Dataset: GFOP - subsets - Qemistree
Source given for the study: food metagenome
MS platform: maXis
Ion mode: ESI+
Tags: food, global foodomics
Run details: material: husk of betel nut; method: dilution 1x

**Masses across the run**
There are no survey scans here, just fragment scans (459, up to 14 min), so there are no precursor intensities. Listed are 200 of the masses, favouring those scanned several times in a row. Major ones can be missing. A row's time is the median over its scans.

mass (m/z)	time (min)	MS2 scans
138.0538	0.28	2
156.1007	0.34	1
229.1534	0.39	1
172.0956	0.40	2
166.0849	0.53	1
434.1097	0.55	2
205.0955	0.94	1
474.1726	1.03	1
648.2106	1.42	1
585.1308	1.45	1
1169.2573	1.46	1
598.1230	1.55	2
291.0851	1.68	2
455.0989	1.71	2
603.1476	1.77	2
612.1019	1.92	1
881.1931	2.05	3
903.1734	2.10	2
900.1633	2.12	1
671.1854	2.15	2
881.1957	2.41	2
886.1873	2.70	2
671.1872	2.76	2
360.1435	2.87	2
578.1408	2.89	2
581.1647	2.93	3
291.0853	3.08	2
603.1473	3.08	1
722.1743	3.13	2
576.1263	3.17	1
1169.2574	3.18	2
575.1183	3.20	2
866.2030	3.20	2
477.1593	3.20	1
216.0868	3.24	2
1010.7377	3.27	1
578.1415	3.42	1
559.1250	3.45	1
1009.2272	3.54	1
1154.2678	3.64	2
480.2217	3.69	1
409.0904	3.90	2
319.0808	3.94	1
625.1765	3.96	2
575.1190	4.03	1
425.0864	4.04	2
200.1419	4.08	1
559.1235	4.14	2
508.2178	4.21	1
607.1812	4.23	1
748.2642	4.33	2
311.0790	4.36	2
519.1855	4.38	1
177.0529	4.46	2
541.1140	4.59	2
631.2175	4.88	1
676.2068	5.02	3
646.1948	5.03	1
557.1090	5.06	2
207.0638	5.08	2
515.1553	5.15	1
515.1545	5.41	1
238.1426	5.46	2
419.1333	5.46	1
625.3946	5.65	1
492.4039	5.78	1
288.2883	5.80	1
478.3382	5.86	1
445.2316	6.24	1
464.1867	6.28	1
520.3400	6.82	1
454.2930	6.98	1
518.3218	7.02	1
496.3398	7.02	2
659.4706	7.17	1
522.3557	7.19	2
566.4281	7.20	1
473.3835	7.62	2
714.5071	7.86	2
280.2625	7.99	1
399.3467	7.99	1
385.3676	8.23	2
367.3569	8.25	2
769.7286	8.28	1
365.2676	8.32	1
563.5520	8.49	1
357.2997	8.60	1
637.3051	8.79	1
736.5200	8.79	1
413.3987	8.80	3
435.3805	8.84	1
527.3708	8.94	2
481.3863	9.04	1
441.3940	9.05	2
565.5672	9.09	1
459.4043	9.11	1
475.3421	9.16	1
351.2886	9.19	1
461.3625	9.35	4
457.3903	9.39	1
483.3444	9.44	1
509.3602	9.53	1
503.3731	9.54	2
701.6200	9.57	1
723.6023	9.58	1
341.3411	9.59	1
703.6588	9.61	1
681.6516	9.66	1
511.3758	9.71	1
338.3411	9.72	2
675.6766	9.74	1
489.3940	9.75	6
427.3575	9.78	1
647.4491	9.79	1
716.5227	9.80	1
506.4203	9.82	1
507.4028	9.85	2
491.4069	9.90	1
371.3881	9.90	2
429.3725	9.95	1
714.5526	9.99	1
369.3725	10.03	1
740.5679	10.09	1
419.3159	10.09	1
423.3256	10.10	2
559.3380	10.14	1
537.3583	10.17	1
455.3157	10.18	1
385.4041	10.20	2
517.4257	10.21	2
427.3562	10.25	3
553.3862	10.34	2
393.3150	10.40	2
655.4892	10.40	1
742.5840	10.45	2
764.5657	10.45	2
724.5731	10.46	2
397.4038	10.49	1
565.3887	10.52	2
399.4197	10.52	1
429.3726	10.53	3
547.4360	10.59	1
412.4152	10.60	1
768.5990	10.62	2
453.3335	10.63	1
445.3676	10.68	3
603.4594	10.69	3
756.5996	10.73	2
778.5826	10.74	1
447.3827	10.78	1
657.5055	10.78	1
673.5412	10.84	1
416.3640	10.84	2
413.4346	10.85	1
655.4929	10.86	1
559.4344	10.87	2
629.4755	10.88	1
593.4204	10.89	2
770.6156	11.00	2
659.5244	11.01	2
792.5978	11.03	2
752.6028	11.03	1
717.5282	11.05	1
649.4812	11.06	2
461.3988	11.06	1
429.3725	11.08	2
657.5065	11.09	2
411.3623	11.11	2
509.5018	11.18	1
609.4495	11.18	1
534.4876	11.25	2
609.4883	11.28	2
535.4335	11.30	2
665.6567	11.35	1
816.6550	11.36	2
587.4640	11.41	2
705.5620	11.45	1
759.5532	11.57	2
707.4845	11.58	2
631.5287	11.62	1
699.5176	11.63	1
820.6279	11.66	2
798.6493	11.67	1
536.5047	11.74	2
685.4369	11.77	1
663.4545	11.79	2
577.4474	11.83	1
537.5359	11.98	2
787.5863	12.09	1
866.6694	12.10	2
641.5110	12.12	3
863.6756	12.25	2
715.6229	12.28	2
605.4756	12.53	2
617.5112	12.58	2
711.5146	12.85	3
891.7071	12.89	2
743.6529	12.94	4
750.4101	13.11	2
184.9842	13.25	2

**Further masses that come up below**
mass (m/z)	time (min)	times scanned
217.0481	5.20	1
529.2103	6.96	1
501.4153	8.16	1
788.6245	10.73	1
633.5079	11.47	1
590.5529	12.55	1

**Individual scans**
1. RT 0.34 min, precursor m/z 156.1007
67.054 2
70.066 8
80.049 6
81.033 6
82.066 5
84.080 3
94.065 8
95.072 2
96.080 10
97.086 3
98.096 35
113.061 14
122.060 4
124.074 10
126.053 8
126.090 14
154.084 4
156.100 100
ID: [M+H]+ of C8H13NO2; best candidate, uncertain: Arecoline, COC(=O)C1=CCCN(C)C1.
Peak assignments:
67.054: C5H7+ loss of C3H7NO2
70.066: C4H8N+ loss of C4H6O2
80.049: C5H6N+ loss of C3H8O2
81.033: C5H5O+ loss of C3H9NO
82.066: C5H8N+ loss of C3H6O2
84.080: C5H10N+ loss of C3H4O2
94.065: C6H8N+ loss of C2H6O2
96.080: C6H10N+ loss of C2H4O2
98.096: C6H12N+ loss of C2H2O2
122.060: C7H8NO+
124.074: C7H10NO+ loss of CH4O
126.053: C6H8NO2+ loss of C2H6
126.090: C7H12NO+ loss of CH2O
156.100: precursor
Possible structures for C8H13NO2 [M+H]+ (probability):
Arecoline, COC(=O)C1=CCCN(C)C1 68%
methyl 1-methyl-3,6-dihydro-2H-pyridine-4-carboxylate, COC(=O)C1=CCN(C)CC1 3%
7-methyl-2-oxa-7-azaspiro[4.4]nonan-1-one, CN1CCC2(CCOC2=O)C1 3%
methyl 1,5-dimethyl-2,5-dihydropyrrole-3-carboxylate, COC(=O)C1=CC(C)N(C)C1 3%
something else 23%

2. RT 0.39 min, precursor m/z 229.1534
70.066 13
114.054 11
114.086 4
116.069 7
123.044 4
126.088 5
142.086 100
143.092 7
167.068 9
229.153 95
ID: [M]+ of C11H21N2O3; best candidate, uncertain: Tmap, CC(C(=O)N1CCCC1C(=O)[O-])[N+](C)(C)C.
Peak assignments:
70.066: C4H8N+
114.054: C5H8NO2+
116.069: C5H10NO2+
123.044: C7H7O2+
142.086: C7H12NO2+ loss of C4H9NO
229.153: precursor
Possible structures (probability):
Tmap, CC(C(=O)N1CCCC1C(=O)[O-])[N+](C)(C)C as [M]+ 66%
C[N+](C)(C)CCC(=O)N1CCCC1C(=O)O as [M]+ (in silico) 3%
something else 31%

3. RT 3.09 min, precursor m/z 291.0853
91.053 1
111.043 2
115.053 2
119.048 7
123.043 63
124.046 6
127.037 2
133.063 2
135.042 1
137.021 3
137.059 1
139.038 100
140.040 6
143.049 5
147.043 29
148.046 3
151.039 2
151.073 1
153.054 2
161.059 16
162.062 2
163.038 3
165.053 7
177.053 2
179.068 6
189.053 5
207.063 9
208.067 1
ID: epicatechin, C15H14O6, [M+H]+, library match (level 2). SMILES C1(c2ccc(O)c(O)c2)Oc2cc(O)cc(O)c2CC1O The spectrum does not separate it from 3`,4,4`,5,7-Pentahydroxyflavan (Oc1cc(O)c2c(c1)OC(c1ccc(O)c(O)c1)CC2O). Class: Flavonoids.
Peak assignments:
111.043: C6H7O2+
115.053: C9H7+
119.048: C8H7O+
123.043: C7H7O2+
127.037: C6H7O3+
133.063: C9H9O+
135.042: C8H7O2+
137.021: C7H5O3+
139.038: C7H7O3+
143.049: C10H7O+
147.043: C9H7O2+
151.039: C8H7O3+
153.054: C8H9O3+
161.059: C10H9O2+
163.038: C9H7O3+
165.053: C9H9O3+
177.053: C10H9O3+
179.068: C10H11O3+
189.053: C11H9O3+
207.063: C11H11O4+ loss of C4H4O2

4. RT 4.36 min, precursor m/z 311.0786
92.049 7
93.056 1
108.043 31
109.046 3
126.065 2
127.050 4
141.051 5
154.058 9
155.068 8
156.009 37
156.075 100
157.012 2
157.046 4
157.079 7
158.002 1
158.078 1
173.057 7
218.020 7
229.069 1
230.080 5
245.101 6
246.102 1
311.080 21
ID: Likely Sulfadimethoxine, COc1cc(NS(=O)(=O)c2ccc(N)cc2)nc(OC)n1 (C12H14N4O4S, [M+H]+).
Peak assignments:
92.049: C6H6N+ from *c1ccc(N)cc1
108.043: C6H6NO+
154.058: C6H8N3O2+ from *Nc1cc(OC)nc(OC)n1
155.068: C8H11O3+
156.009: C6H6NO2S+ from *S(=O)(=O)c1ccc(N)cc1
156.075: C6H10N3O2+ from *Nc1cc(OC)nc(OC)n1
245.101: C12H13N4O2+ loss of H2O2S
311.080: precursor
Possible structures for C12H14N4O4S [M+H]+ (probability):
Sulfadimethoxine, COc1cc(NS(=O)(=O)c2ccc(N)cc2)nc(OC)n1 79%
sulphamoprine, COc1cc(OC)nc(NS(=O)(=O)c2ccc(N)cc2)n1 9%
Sulfadoxine, COc1ncnc(NS(=O)(=O)c2ccc(N)cc2)c1OC 5%
something else 7%

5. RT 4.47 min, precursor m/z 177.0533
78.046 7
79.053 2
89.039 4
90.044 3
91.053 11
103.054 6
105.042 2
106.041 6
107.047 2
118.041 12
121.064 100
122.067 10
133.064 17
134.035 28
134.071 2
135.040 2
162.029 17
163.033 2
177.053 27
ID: Putatively herniarin (C10H8O3, [M+H]+): COc1ccc2ccc(=O)oc2c1. Belongs to Phenylpropanoids and polyketides > Coumarins and derivatives.
Peak assignments:
89.039: C7H5+ loss of C3H4O3
91.053: C7H7+ loss of C3H2O3
103.054: C8H7+ loss of C2H2O3
121.064: C8H9O+ loss of C2O2
133.064: C9H9O+ loss of CO2
177.053: precursor

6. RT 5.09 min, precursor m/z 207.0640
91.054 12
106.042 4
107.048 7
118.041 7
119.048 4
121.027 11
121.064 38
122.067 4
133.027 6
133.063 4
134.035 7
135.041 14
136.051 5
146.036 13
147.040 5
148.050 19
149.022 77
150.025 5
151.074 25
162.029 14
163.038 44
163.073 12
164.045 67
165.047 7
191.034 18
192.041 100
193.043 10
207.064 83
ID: Neutral formula C11H10O4 ([M+H]+); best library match Citropten, SMILES COc1cc(OC)c2ccc(=O)oc2c1. (Coumarins and derivatives).
Peak assignments:
107.048: C7H7O+
119.048: C8H7O+ loss of C3H4O3
121.027: C7H5O2+ loss of C4H6O2
121.064: C8H9O+ loss of C3H2O3
133.027: C8H5O2+ loss of C3H6O2
133.063: C9H9O+ loss of C2H2O3
149.022: C8H5O3+ loss of C3H6O
151.074: C9H11O2+ loss of C2O2
163.038: C9H7O3+ loss of C2H4O
163.073: C10H11O2+ loss of CO2
191.034: C10H7O4+ loss of CH4
207.064: precursor

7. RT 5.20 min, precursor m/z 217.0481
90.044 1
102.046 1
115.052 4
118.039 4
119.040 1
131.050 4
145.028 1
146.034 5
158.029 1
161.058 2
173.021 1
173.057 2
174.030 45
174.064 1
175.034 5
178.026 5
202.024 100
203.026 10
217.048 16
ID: [M+H]+ of C12H8O4; probably Bergapten, COc1c2ccoc2cc2oc(=O)ccc12 or a near isomer. Class: Coumarins and derivatives.
Possible structures for C12H8O4 [M+H]+ (probability):
Bergapten, COc1c2ccoc2cc2oc(=O)ccc12 46%
methoxsalen, COc1c2occc2cc2ccc(=O)oc12 6%
4-methoxyfuro[2,3-f]chromen-7-one, COc1cc2oc(=O)ccc2c2occc12 6%
something else 42%

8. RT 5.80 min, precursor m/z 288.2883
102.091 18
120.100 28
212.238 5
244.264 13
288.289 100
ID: Tentatively dodecyl-bis(2-hydroxyethyl)-methylazanium, CCCCCCCCCCCC[N+](C)(CCO)CCO or a related isomer (C17H38NO2, [M]+). Class: Organonitrogen compounds.
Peak assignments:
102.091: C5H12NO+
120.100: C5H14NO2+
212.238: C14H30N+ loss of C3H8O2
244.264: C15H34NO+ loss of C2H4O
288.289: precursor

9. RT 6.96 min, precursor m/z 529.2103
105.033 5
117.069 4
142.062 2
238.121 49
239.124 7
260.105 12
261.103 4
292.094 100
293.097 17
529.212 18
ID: [M+Na]+ of C32H30N2O4: Asperphenamate, O=C(NC(COC(=O)C(Cc1ccccc1)NC(=O)c1ccccc1)Cc1ccccc1)c1ccccc1. Class: Carboxylic acids and derivatives.
Peak assignments:
105.033: C7H5O+ benzoyl
529.212: precursor
Possible structures for C32H30N2O4 [M+Na]+ (probability):
Asperphenamate, O=C(NC(COC(=O)C(Cc1ccccc1)NC(=O)c1ccccc1)Cc1ccccc1)c1ccccc1 98%
something else 2%

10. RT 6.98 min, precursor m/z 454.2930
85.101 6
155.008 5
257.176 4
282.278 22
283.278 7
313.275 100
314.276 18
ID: LPE 16:0, C21H44NO7P, [M+H]+; lysophosphatidylethanolamine by its class-specific fragments.
Peak assignments:
85.101: C6H13+
155.008: C3H8O5P+
282.278: C18H36NO+
313.275: C19H37O3+

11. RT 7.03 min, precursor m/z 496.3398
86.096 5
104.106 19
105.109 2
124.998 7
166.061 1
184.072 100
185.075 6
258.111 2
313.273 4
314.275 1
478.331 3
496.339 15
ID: LPC 16:0, C24H50NO7P, [M+H]+; lysophosphatidylcholine by its class-specific fragments.
Peak assignments:
86.096: C5H12N+
104.106: C5H14NO+
124.998: C2H6O4P+
184.072: C5H15NO4P+
313.273: C19H37O3+
496.339: precursor

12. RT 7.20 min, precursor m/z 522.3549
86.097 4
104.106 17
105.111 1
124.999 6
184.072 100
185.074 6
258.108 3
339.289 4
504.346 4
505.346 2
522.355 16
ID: Lipid: LPC 18:1 (C26H52NO7P, [M+H]+).
Peak assignments:
104.106: C5H14NO+
124.999: C2H6O4P+
184.072: C5H15NO4P+
504.346: C26H51NO6P+ loss of H2O
522.355: precursor

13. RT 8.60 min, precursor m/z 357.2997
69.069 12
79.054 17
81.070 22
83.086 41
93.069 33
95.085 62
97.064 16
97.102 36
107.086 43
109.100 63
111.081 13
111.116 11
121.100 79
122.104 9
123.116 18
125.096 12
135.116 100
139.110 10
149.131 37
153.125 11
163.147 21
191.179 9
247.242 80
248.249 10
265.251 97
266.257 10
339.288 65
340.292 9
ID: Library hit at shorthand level: MG 18:1 | C21H40O4 | [M+H]+. Class: monoacylglycerol.
Peak assignments:
81.070: C6H9+
83.086: C6H11+
93.069: C7H9+
95.085: C7H11+
97.064: C6H9O+
97.102: C7H13+
107.086: C8H11+
109.100: C8H13+
111.081: C7H11O+
111.116: C8H15+
121.100: C9H13+
123.116: C9H15+
125.096: C8H13O+
135.116: C10H15+
139.110: C9H15O+
149.131: C11H17+
153.125: C10H17O+
163.147: C12H19+
191.179: C14H23+
247.242: C18H31+
265.251: C18H33O+ loss of C3H8O3
339.288: C21H39O3+ loss of H2O

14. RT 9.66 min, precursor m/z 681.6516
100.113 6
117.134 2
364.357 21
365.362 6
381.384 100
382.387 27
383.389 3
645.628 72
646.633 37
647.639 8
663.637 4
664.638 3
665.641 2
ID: Tentatively CCCCCCC(O)CCCCCCCCCCC(=O)NCCCCCCNC(=O)CCCCCCCCCCC(O)CCCCCC or a related isomer (C42H84N2O4, [M+H]+). Class: Fatty Acyls.
Peak assignments:
100.113: C6H14N+
364.357: C24H46NO+
381.384: C24H49N2O+
645.628: C42H81N2O2+ loss of 2 H2O
663.637: C42H83N2O3+ loss of H2O

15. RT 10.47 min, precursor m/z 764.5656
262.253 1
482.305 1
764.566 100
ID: [M+Na]+ of HexCer 36:2;O3, C42H79NO9. This ion alone may not settle the call.
Peak assignments:
262.253: C18H32N+
764.566: precursor

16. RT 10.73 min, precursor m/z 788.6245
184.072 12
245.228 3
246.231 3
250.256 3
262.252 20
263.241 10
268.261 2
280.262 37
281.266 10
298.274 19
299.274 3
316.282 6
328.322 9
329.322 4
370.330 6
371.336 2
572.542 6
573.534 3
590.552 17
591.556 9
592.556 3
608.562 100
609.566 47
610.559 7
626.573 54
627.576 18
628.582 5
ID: Tentatively the lipid HexCer 38:1;O4 (C44H85NO10, [M+H]+).
Peak assignments:
262.252: C18H32N+
280.262: C18H34NO+
298.274: C18H36NO2+
316.282: C18H38NO3+
328.322: C20H42NO2+
370.330: C22H44NO3+
590.552: C38H72NO3+
608.562: C38H74NO4+
626.573: C38H76NO5+
628.582: C38H78NO5+

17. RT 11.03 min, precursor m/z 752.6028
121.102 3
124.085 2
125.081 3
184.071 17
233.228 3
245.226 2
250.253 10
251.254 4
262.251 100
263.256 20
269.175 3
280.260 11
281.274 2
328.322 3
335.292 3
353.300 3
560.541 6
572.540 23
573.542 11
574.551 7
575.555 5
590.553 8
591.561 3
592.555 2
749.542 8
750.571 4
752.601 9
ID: Tentatively the lipid HexCer 38:3;O2 (C44H81NO8, [M+H]+).
Peak assignments:
250.253: C17H32N+
262.251: C18H32N+
280.260: C18H34NO+
560.541: C37H70NO2+
572.540: C38H70NO2+
574.551: C38H72NO2+
575.555: C42H71+
590.553: C38H72NO3+
752.601: precursor

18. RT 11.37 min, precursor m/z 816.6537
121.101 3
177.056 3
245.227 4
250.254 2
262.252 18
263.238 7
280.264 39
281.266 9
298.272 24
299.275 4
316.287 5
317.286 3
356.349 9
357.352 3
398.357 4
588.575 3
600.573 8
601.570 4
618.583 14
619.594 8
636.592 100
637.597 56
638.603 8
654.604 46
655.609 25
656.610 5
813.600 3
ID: Tentatively the lipid HexCer 40:1;O4 (C46H89NO10, [M+H]+).
Peak assignments:
245.227: C18H29+
262.252: C18H32N+
263.238: C18H31O+
280.264: C18H34NO+
298.272: C18H36NO2+
356.349: C22H46NO2+
618.583: C40H76NO3+
619.594: C41H79O3+
636.592: C40H78NO4+
654.604: C40H80NO5+

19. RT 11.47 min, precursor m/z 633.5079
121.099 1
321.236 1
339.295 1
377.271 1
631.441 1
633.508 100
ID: Likely the lipid HexCer 28:1;O2 (C34H65NO8, [M+NH4]+). A better scan would help confirm this.
Peak assignments:
121.099: C9H13+
339.295: C20H39N2O2+
633.508: precursor

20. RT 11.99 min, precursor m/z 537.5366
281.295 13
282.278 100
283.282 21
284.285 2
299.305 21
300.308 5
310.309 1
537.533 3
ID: Tentatively N-[2-(hexadecanoylamino)ethyl]hexadecanamide, CCCCCCCCCCCCCCCC(=O)NCCNC(=O)CCCCCCCCCCCCCCC or a related isomer (C34H68N2O2, [M+H]+). Class: Fatty Acyls.
Peak assignments:
281.295: C18H37N2+
282.278: C18H36NO+
299.305: C18H39N2O+
537.533: precursor

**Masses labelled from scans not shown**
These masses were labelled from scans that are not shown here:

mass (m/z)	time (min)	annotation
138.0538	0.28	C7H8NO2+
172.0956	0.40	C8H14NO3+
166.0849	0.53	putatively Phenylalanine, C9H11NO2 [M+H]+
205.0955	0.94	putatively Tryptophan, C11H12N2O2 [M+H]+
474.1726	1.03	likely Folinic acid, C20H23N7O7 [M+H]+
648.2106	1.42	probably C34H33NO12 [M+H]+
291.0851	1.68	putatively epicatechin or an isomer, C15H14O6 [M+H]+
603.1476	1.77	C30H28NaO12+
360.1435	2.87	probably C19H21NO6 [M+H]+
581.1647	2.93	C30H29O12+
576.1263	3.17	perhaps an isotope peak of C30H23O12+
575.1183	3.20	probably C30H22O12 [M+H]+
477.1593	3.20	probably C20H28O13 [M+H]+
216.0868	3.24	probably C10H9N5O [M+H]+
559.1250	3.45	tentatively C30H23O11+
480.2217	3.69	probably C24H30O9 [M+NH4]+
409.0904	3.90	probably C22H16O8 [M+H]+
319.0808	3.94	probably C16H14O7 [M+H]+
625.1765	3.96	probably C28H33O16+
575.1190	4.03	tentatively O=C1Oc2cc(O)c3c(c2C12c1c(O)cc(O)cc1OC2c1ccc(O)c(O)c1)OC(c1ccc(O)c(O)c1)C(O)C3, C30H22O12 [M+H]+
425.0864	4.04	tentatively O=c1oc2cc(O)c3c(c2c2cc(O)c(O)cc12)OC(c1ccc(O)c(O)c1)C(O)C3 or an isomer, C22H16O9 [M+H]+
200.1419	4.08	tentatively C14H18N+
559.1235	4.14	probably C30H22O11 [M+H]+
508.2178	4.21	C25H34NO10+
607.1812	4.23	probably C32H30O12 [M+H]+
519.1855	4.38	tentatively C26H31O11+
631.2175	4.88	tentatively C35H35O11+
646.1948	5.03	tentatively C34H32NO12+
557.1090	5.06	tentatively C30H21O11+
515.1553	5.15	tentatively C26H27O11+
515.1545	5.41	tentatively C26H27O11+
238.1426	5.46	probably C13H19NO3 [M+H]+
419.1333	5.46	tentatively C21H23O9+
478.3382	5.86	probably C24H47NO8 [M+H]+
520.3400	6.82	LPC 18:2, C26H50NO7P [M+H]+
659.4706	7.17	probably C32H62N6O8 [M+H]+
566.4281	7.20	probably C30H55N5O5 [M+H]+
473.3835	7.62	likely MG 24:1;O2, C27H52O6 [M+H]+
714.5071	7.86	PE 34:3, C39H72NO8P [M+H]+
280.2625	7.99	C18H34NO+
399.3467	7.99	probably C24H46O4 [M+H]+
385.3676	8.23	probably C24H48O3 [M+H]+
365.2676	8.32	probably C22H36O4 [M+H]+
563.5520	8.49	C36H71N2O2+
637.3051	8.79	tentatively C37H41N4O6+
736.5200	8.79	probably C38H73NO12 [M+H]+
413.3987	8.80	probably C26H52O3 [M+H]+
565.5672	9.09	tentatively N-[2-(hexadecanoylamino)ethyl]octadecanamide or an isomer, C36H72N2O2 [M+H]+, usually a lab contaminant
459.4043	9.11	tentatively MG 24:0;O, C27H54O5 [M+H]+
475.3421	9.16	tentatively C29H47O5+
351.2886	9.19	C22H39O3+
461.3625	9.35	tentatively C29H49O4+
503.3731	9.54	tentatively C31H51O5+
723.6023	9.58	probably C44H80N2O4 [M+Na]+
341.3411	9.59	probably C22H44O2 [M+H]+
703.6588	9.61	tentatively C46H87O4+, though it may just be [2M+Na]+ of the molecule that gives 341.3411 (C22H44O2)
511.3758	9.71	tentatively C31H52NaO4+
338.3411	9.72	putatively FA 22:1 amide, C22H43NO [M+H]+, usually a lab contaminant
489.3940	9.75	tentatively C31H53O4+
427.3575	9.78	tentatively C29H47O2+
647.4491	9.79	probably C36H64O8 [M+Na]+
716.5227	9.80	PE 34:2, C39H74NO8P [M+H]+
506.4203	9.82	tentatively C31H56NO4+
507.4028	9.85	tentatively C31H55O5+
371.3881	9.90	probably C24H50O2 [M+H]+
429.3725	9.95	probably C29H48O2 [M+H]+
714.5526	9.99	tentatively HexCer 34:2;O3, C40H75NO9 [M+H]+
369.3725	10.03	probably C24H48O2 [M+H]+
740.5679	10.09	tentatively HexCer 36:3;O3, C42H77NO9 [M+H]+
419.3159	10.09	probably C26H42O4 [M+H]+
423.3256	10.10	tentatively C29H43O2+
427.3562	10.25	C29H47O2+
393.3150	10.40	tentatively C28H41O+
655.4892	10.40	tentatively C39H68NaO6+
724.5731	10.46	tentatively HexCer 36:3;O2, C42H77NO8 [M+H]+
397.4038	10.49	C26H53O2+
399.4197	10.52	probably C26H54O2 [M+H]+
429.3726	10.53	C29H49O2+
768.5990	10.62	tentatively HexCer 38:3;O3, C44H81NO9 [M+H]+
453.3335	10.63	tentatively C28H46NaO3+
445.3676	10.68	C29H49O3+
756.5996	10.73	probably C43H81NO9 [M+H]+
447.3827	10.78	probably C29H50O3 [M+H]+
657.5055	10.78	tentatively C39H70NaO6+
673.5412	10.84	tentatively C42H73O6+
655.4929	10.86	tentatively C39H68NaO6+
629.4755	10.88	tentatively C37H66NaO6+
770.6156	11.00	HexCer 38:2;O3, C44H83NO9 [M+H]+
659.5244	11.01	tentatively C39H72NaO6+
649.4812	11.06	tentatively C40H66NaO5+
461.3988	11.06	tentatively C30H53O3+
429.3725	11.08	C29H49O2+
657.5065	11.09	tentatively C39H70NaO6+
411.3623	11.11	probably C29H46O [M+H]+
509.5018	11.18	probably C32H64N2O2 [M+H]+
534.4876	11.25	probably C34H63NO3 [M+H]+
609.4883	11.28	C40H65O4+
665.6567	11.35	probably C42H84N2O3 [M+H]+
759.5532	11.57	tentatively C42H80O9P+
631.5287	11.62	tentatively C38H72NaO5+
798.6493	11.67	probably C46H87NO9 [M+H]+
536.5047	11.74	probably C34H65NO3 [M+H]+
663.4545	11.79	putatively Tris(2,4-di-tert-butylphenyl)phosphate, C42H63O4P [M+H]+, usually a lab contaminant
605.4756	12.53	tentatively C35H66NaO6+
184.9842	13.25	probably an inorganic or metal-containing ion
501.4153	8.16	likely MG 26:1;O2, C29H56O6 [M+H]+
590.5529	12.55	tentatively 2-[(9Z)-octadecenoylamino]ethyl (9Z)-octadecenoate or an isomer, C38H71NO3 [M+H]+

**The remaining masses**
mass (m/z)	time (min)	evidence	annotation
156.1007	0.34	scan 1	tentatively Arecoline, C8H13NO2 [M+H]+
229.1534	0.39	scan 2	tentatively Tmap, C11H21N2O3 [M]+
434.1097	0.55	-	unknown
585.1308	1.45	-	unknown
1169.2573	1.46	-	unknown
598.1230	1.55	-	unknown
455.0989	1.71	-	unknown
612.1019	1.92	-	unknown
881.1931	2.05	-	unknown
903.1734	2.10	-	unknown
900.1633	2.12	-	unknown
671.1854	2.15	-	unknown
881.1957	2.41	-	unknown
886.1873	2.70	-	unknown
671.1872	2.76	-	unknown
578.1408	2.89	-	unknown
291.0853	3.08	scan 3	putatively epicatechin or an isomer, C15H14O6 [M+H]+
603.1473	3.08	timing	probably [2M+Na]+ of the molecule that gives 291.0853 (putatively epicatechin or an isomer)
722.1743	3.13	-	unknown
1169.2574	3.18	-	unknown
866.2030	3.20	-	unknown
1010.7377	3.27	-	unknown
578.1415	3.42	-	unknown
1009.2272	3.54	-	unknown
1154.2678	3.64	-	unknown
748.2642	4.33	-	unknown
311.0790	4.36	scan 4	likely Sulfadimethoxine, C12H14N4O4S [M+H]+, often an added standard
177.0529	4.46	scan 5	putatively herniarin, C10H8O3 [M+H]+
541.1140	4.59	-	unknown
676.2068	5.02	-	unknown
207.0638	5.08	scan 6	putatively Citropten, C11H10O4 [M+H]+
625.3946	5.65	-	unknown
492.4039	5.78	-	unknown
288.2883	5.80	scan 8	tentatively dodecyl-bis(2-hydroxyethyl)-methylazanium or an isomer, C17H38NO2 [M]+, usually a lab contaminant
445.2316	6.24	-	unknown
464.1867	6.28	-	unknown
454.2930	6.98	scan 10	LPE 16:0, C21H44NO7P [M+H]+
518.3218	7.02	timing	probably [M+Na]+ of the molecule that gives 496.3398 (LPC 16:0)
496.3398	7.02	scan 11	LPC 16:0, C24H50NO7P [M+H]+
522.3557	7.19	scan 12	LPC 18:1, C26H52NO7P [M+H]+
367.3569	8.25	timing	probably [M+H-H2O]+ of the molecule that gives 385.3676 (C24H48O3)
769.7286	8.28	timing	probably [2M+H]+ of the molecule that gives 385.3676 (C24H48O3)
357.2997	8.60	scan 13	putatively MG 18:1, C21H40O4 [M+H]+
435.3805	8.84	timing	probably [M+Na]+ of the molecule that gives 413.3987 (C26H52O3)
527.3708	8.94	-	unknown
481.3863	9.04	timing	probably [M+Na]+ of the molecule that gives 459.4043 (tentatively MG 24:0;O)
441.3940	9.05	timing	probably [M+H-H2O]+ of the molecule that gives 459.4043 (tentatively MG 24:0;O)
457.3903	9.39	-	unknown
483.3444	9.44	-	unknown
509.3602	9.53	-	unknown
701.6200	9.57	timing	probably [M+H]+ of the molecule that gives 723.6023 (C44H80N2O4)
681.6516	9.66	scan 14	tentatively CCCCCCC(O)CCCCCCCCCCC(=O)NCCCCCCNC(=O)CCCCCCCCCCC(O)CCCCCC or an isomer, C42H84N2O4 [M+H]+, usually a lab contaminant
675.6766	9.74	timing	probably [2M+H]+ of the molecule that gives 338.3411 (putatively FA 22:1 amide), usually a lab contaminant
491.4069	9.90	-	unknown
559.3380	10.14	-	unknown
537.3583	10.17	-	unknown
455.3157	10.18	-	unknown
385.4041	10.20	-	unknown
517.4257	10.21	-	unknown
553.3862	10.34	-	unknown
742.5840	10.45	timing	probably [M+H]+ of the molecule that gives 764.5657 (likely HexCer 36:2;O3)
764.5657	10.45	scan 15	likely HexCer 36:2;O3, C42H79NO9 [M+Na]+
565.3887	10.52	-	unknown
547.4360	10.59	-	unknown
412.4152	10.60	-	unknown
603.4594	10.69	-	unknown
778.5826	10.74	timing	probably [M+Na]+ of the molecule that gives 756.5996 (C43H81NO9)
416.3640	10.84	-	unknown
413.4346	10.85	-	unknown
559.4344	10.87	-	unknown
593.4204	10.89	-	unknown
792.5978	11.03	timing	probably [M+Na]+ of the molecule that gives 770.6156 (HexCer 38:2;O3)
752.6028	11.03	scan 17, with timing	tentatively HexCer 38:3;O2, C44H81NO8 [M+H]+, though it may just be [M+H-H2O]+ of the molecule that gives 770.6156 (HexCer 38:2;O3)
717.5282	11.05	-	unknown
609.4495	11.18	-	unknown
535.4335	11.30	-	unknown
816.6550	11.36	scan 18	tentatively HexCer 40:1;O4, C46H89NO10 [M+H]+
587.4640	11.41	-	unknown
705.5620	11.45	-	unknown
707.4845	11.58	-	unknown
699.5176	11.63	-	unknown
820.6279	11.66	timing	probably [M+Na]+ of the molecule that gives 798.6493 (C46H87NO9)
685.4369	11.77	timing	probably [M+Na]+ of the molecule that gives 663.4545 (putatively Tris(2,4-di-tert-butylphenyl)phosphate), usually a lab contaminant
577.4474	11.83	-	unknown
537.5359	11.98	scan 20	tentatively N-[2-(hexadecanoylamino)ethyl]hexadecanamide or an isomer, C34H68N2O2 [M+H]+, usually a lab contaminant
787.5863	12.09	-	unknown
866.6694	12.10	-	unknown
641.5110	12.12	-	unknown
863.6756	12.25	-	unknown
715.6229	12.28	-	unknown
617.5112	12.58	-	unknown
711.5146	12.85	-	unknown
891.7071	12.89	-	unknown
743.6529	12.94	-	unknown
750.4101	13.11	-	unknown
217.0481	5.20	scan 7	likely Bergapten or an isomer, C12H8O4 [M+H]+
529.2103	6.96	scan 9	Asperphenamate, C32H30N2O4 [M+Na]+
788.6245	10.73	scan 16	tentatively HexCer 38:1;O4, C44H85NO10 [M+H]+
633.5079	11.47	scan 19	likely HexCer 28:1;O2, C34H65NO8 [M+NH4]+

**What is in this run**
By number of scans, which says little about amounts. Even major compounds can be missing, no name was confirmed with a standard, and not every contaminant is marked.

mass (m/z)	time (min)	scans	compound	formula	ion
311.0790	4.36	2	likely Sulfadimethoxine, often an added standard	C12H14N4O4S	[M+H]+
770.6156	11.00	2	HexCer 38:2;O3	C44H83NO9	[M+H]+
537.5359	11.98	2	tentatively N-[2-(hexadecanoylamino)ethyl]hexadecanamide or an isomer, usually a lab contaminant	C34H68N2O2	[M+H]+
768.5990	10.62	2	tentatively HexCer 38:3;O3	C44H81NO9	[M+H]+
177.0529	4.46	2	putatively herniarin	C10H8O3	[M+H]+
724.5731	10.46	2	tentatively HexCer 36:3;O2	C42H77NO8	[M+H]+
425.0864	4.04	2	tentatively O=c1oc2cc(O)c3c(c2c2cc(O)c(O)cc12)OC(c1ccc(O)c(O)c1)C(O)C3 or an isomer	C22H16O9	[M+H]+
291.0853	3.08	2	putatively epicatechin or an isomer	C15H14O6	[M+H]+
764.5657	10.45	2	likely HexCer 36:2;O3	C42H79NO9	[M+Na]+
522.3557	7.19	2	LPC 18:1	C26H52NO7P	[M+H]+
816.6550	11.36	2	tentatively HexCer 40:1;O4	C46H89NO10	[M+H]+
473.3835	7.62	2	likely MG 24:1;O2	C27H52O6	[M+H]+
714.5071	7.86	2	PE 34:3	C39H72NO8P	[M+H]+
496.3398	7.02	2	LPC 16:0	C24H50NO7P	[M+H]+
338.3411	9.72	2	putatively FA 22:1 amide, usually a lab contaminant	C22H43NO	[M+H]+
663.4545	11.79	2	putatively Tris(2,4-di-tert-butylphenyl)phosphate, usually a lab contaminant	C42H63O4P	[M+H]+
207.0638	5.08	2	putatively Citropten	C11H10O4	[M+H]+
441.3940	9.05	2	tentatively MG 24:0;O	C27H54O5	probably [M+H-H2O]+
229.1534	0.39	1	tentatively Tmap	C11H21N2O3	[M]+
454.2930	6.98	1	LPE 16:0	C21H44NO7P	[M+H]+
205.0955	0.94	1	putatively Tryptophan	C11H12N2O2	[M+H]+
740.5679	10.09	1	tentatively HexCer 36:3;O3	C42H77NO9	[M+H]+
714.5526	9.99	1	tentatively HexCer 34:2;O3	C40H75NO9	[M+H]+
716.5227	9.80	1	PE 34:2	C39H74NO8P	[M+H]+
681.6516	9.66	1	tentatively CCCCCCC(O)CCCCCCCCCCC(=O)NCCCCCCNC(=O)CCCCCCCCCCC(O)CCCCCC or an isomer, usually a lab contaminant	C42H84N2O4	[M+H]+
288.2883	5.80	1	tentatively dodecyl-bis(2-hydroxyethyl)-methylazanium or an isomer, usually a lab contaminant	C17H38NO2	[M]+
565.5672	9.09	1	tentatively N-[2-(hexadecanoylamino)ethyl]octadecanamide or an isomer, usually a lab contaminant	C36H72N2O2	[M+H]+
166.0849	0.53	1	putatively Phenylalanine	C9H11NO2	[M+H]+
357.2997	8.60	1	putatively MG 18:1	C21H40O4	[M+H]+
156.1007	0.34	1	tentatively Arecoline	C8H13NO2	[M+H]+
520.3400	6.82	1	LPC 18:2	C26H50NO7P	[M+H]+
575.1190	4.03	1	tentatively O=C1Oc2cc(O)c3c(c2C12c1c(O)cc(O)cc1OC2c1ccc(O)c(O)c1)OC(c1ccc(O)c(O)c1)C(O)C3	C30H22O12	[M+H]+
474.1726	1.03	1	likely Folinic acid	C20H23N7O7	[M+H]+
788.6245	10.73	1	tentatively HexCer 38:1;O4	C44H85NO10	[M+H]+
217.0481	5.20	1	likely Bergapten or an isomer	C12H8O4	[M+H]+
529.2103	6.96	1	Asperphenamate	C32H30N2O4	[M+Na]+
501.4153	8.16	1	likely MG 26:1;O2	C29H56O6	[M+H]+
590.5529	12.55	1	tentatively 2-[(9Z)-octadecenoylamino]ethyl (9Z)-octadecenoate or an isomer	C38H71NO3	[M+H]+
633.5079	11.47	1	likely HexCer 28:1;O2	C34H65NO8	[M+NH4]+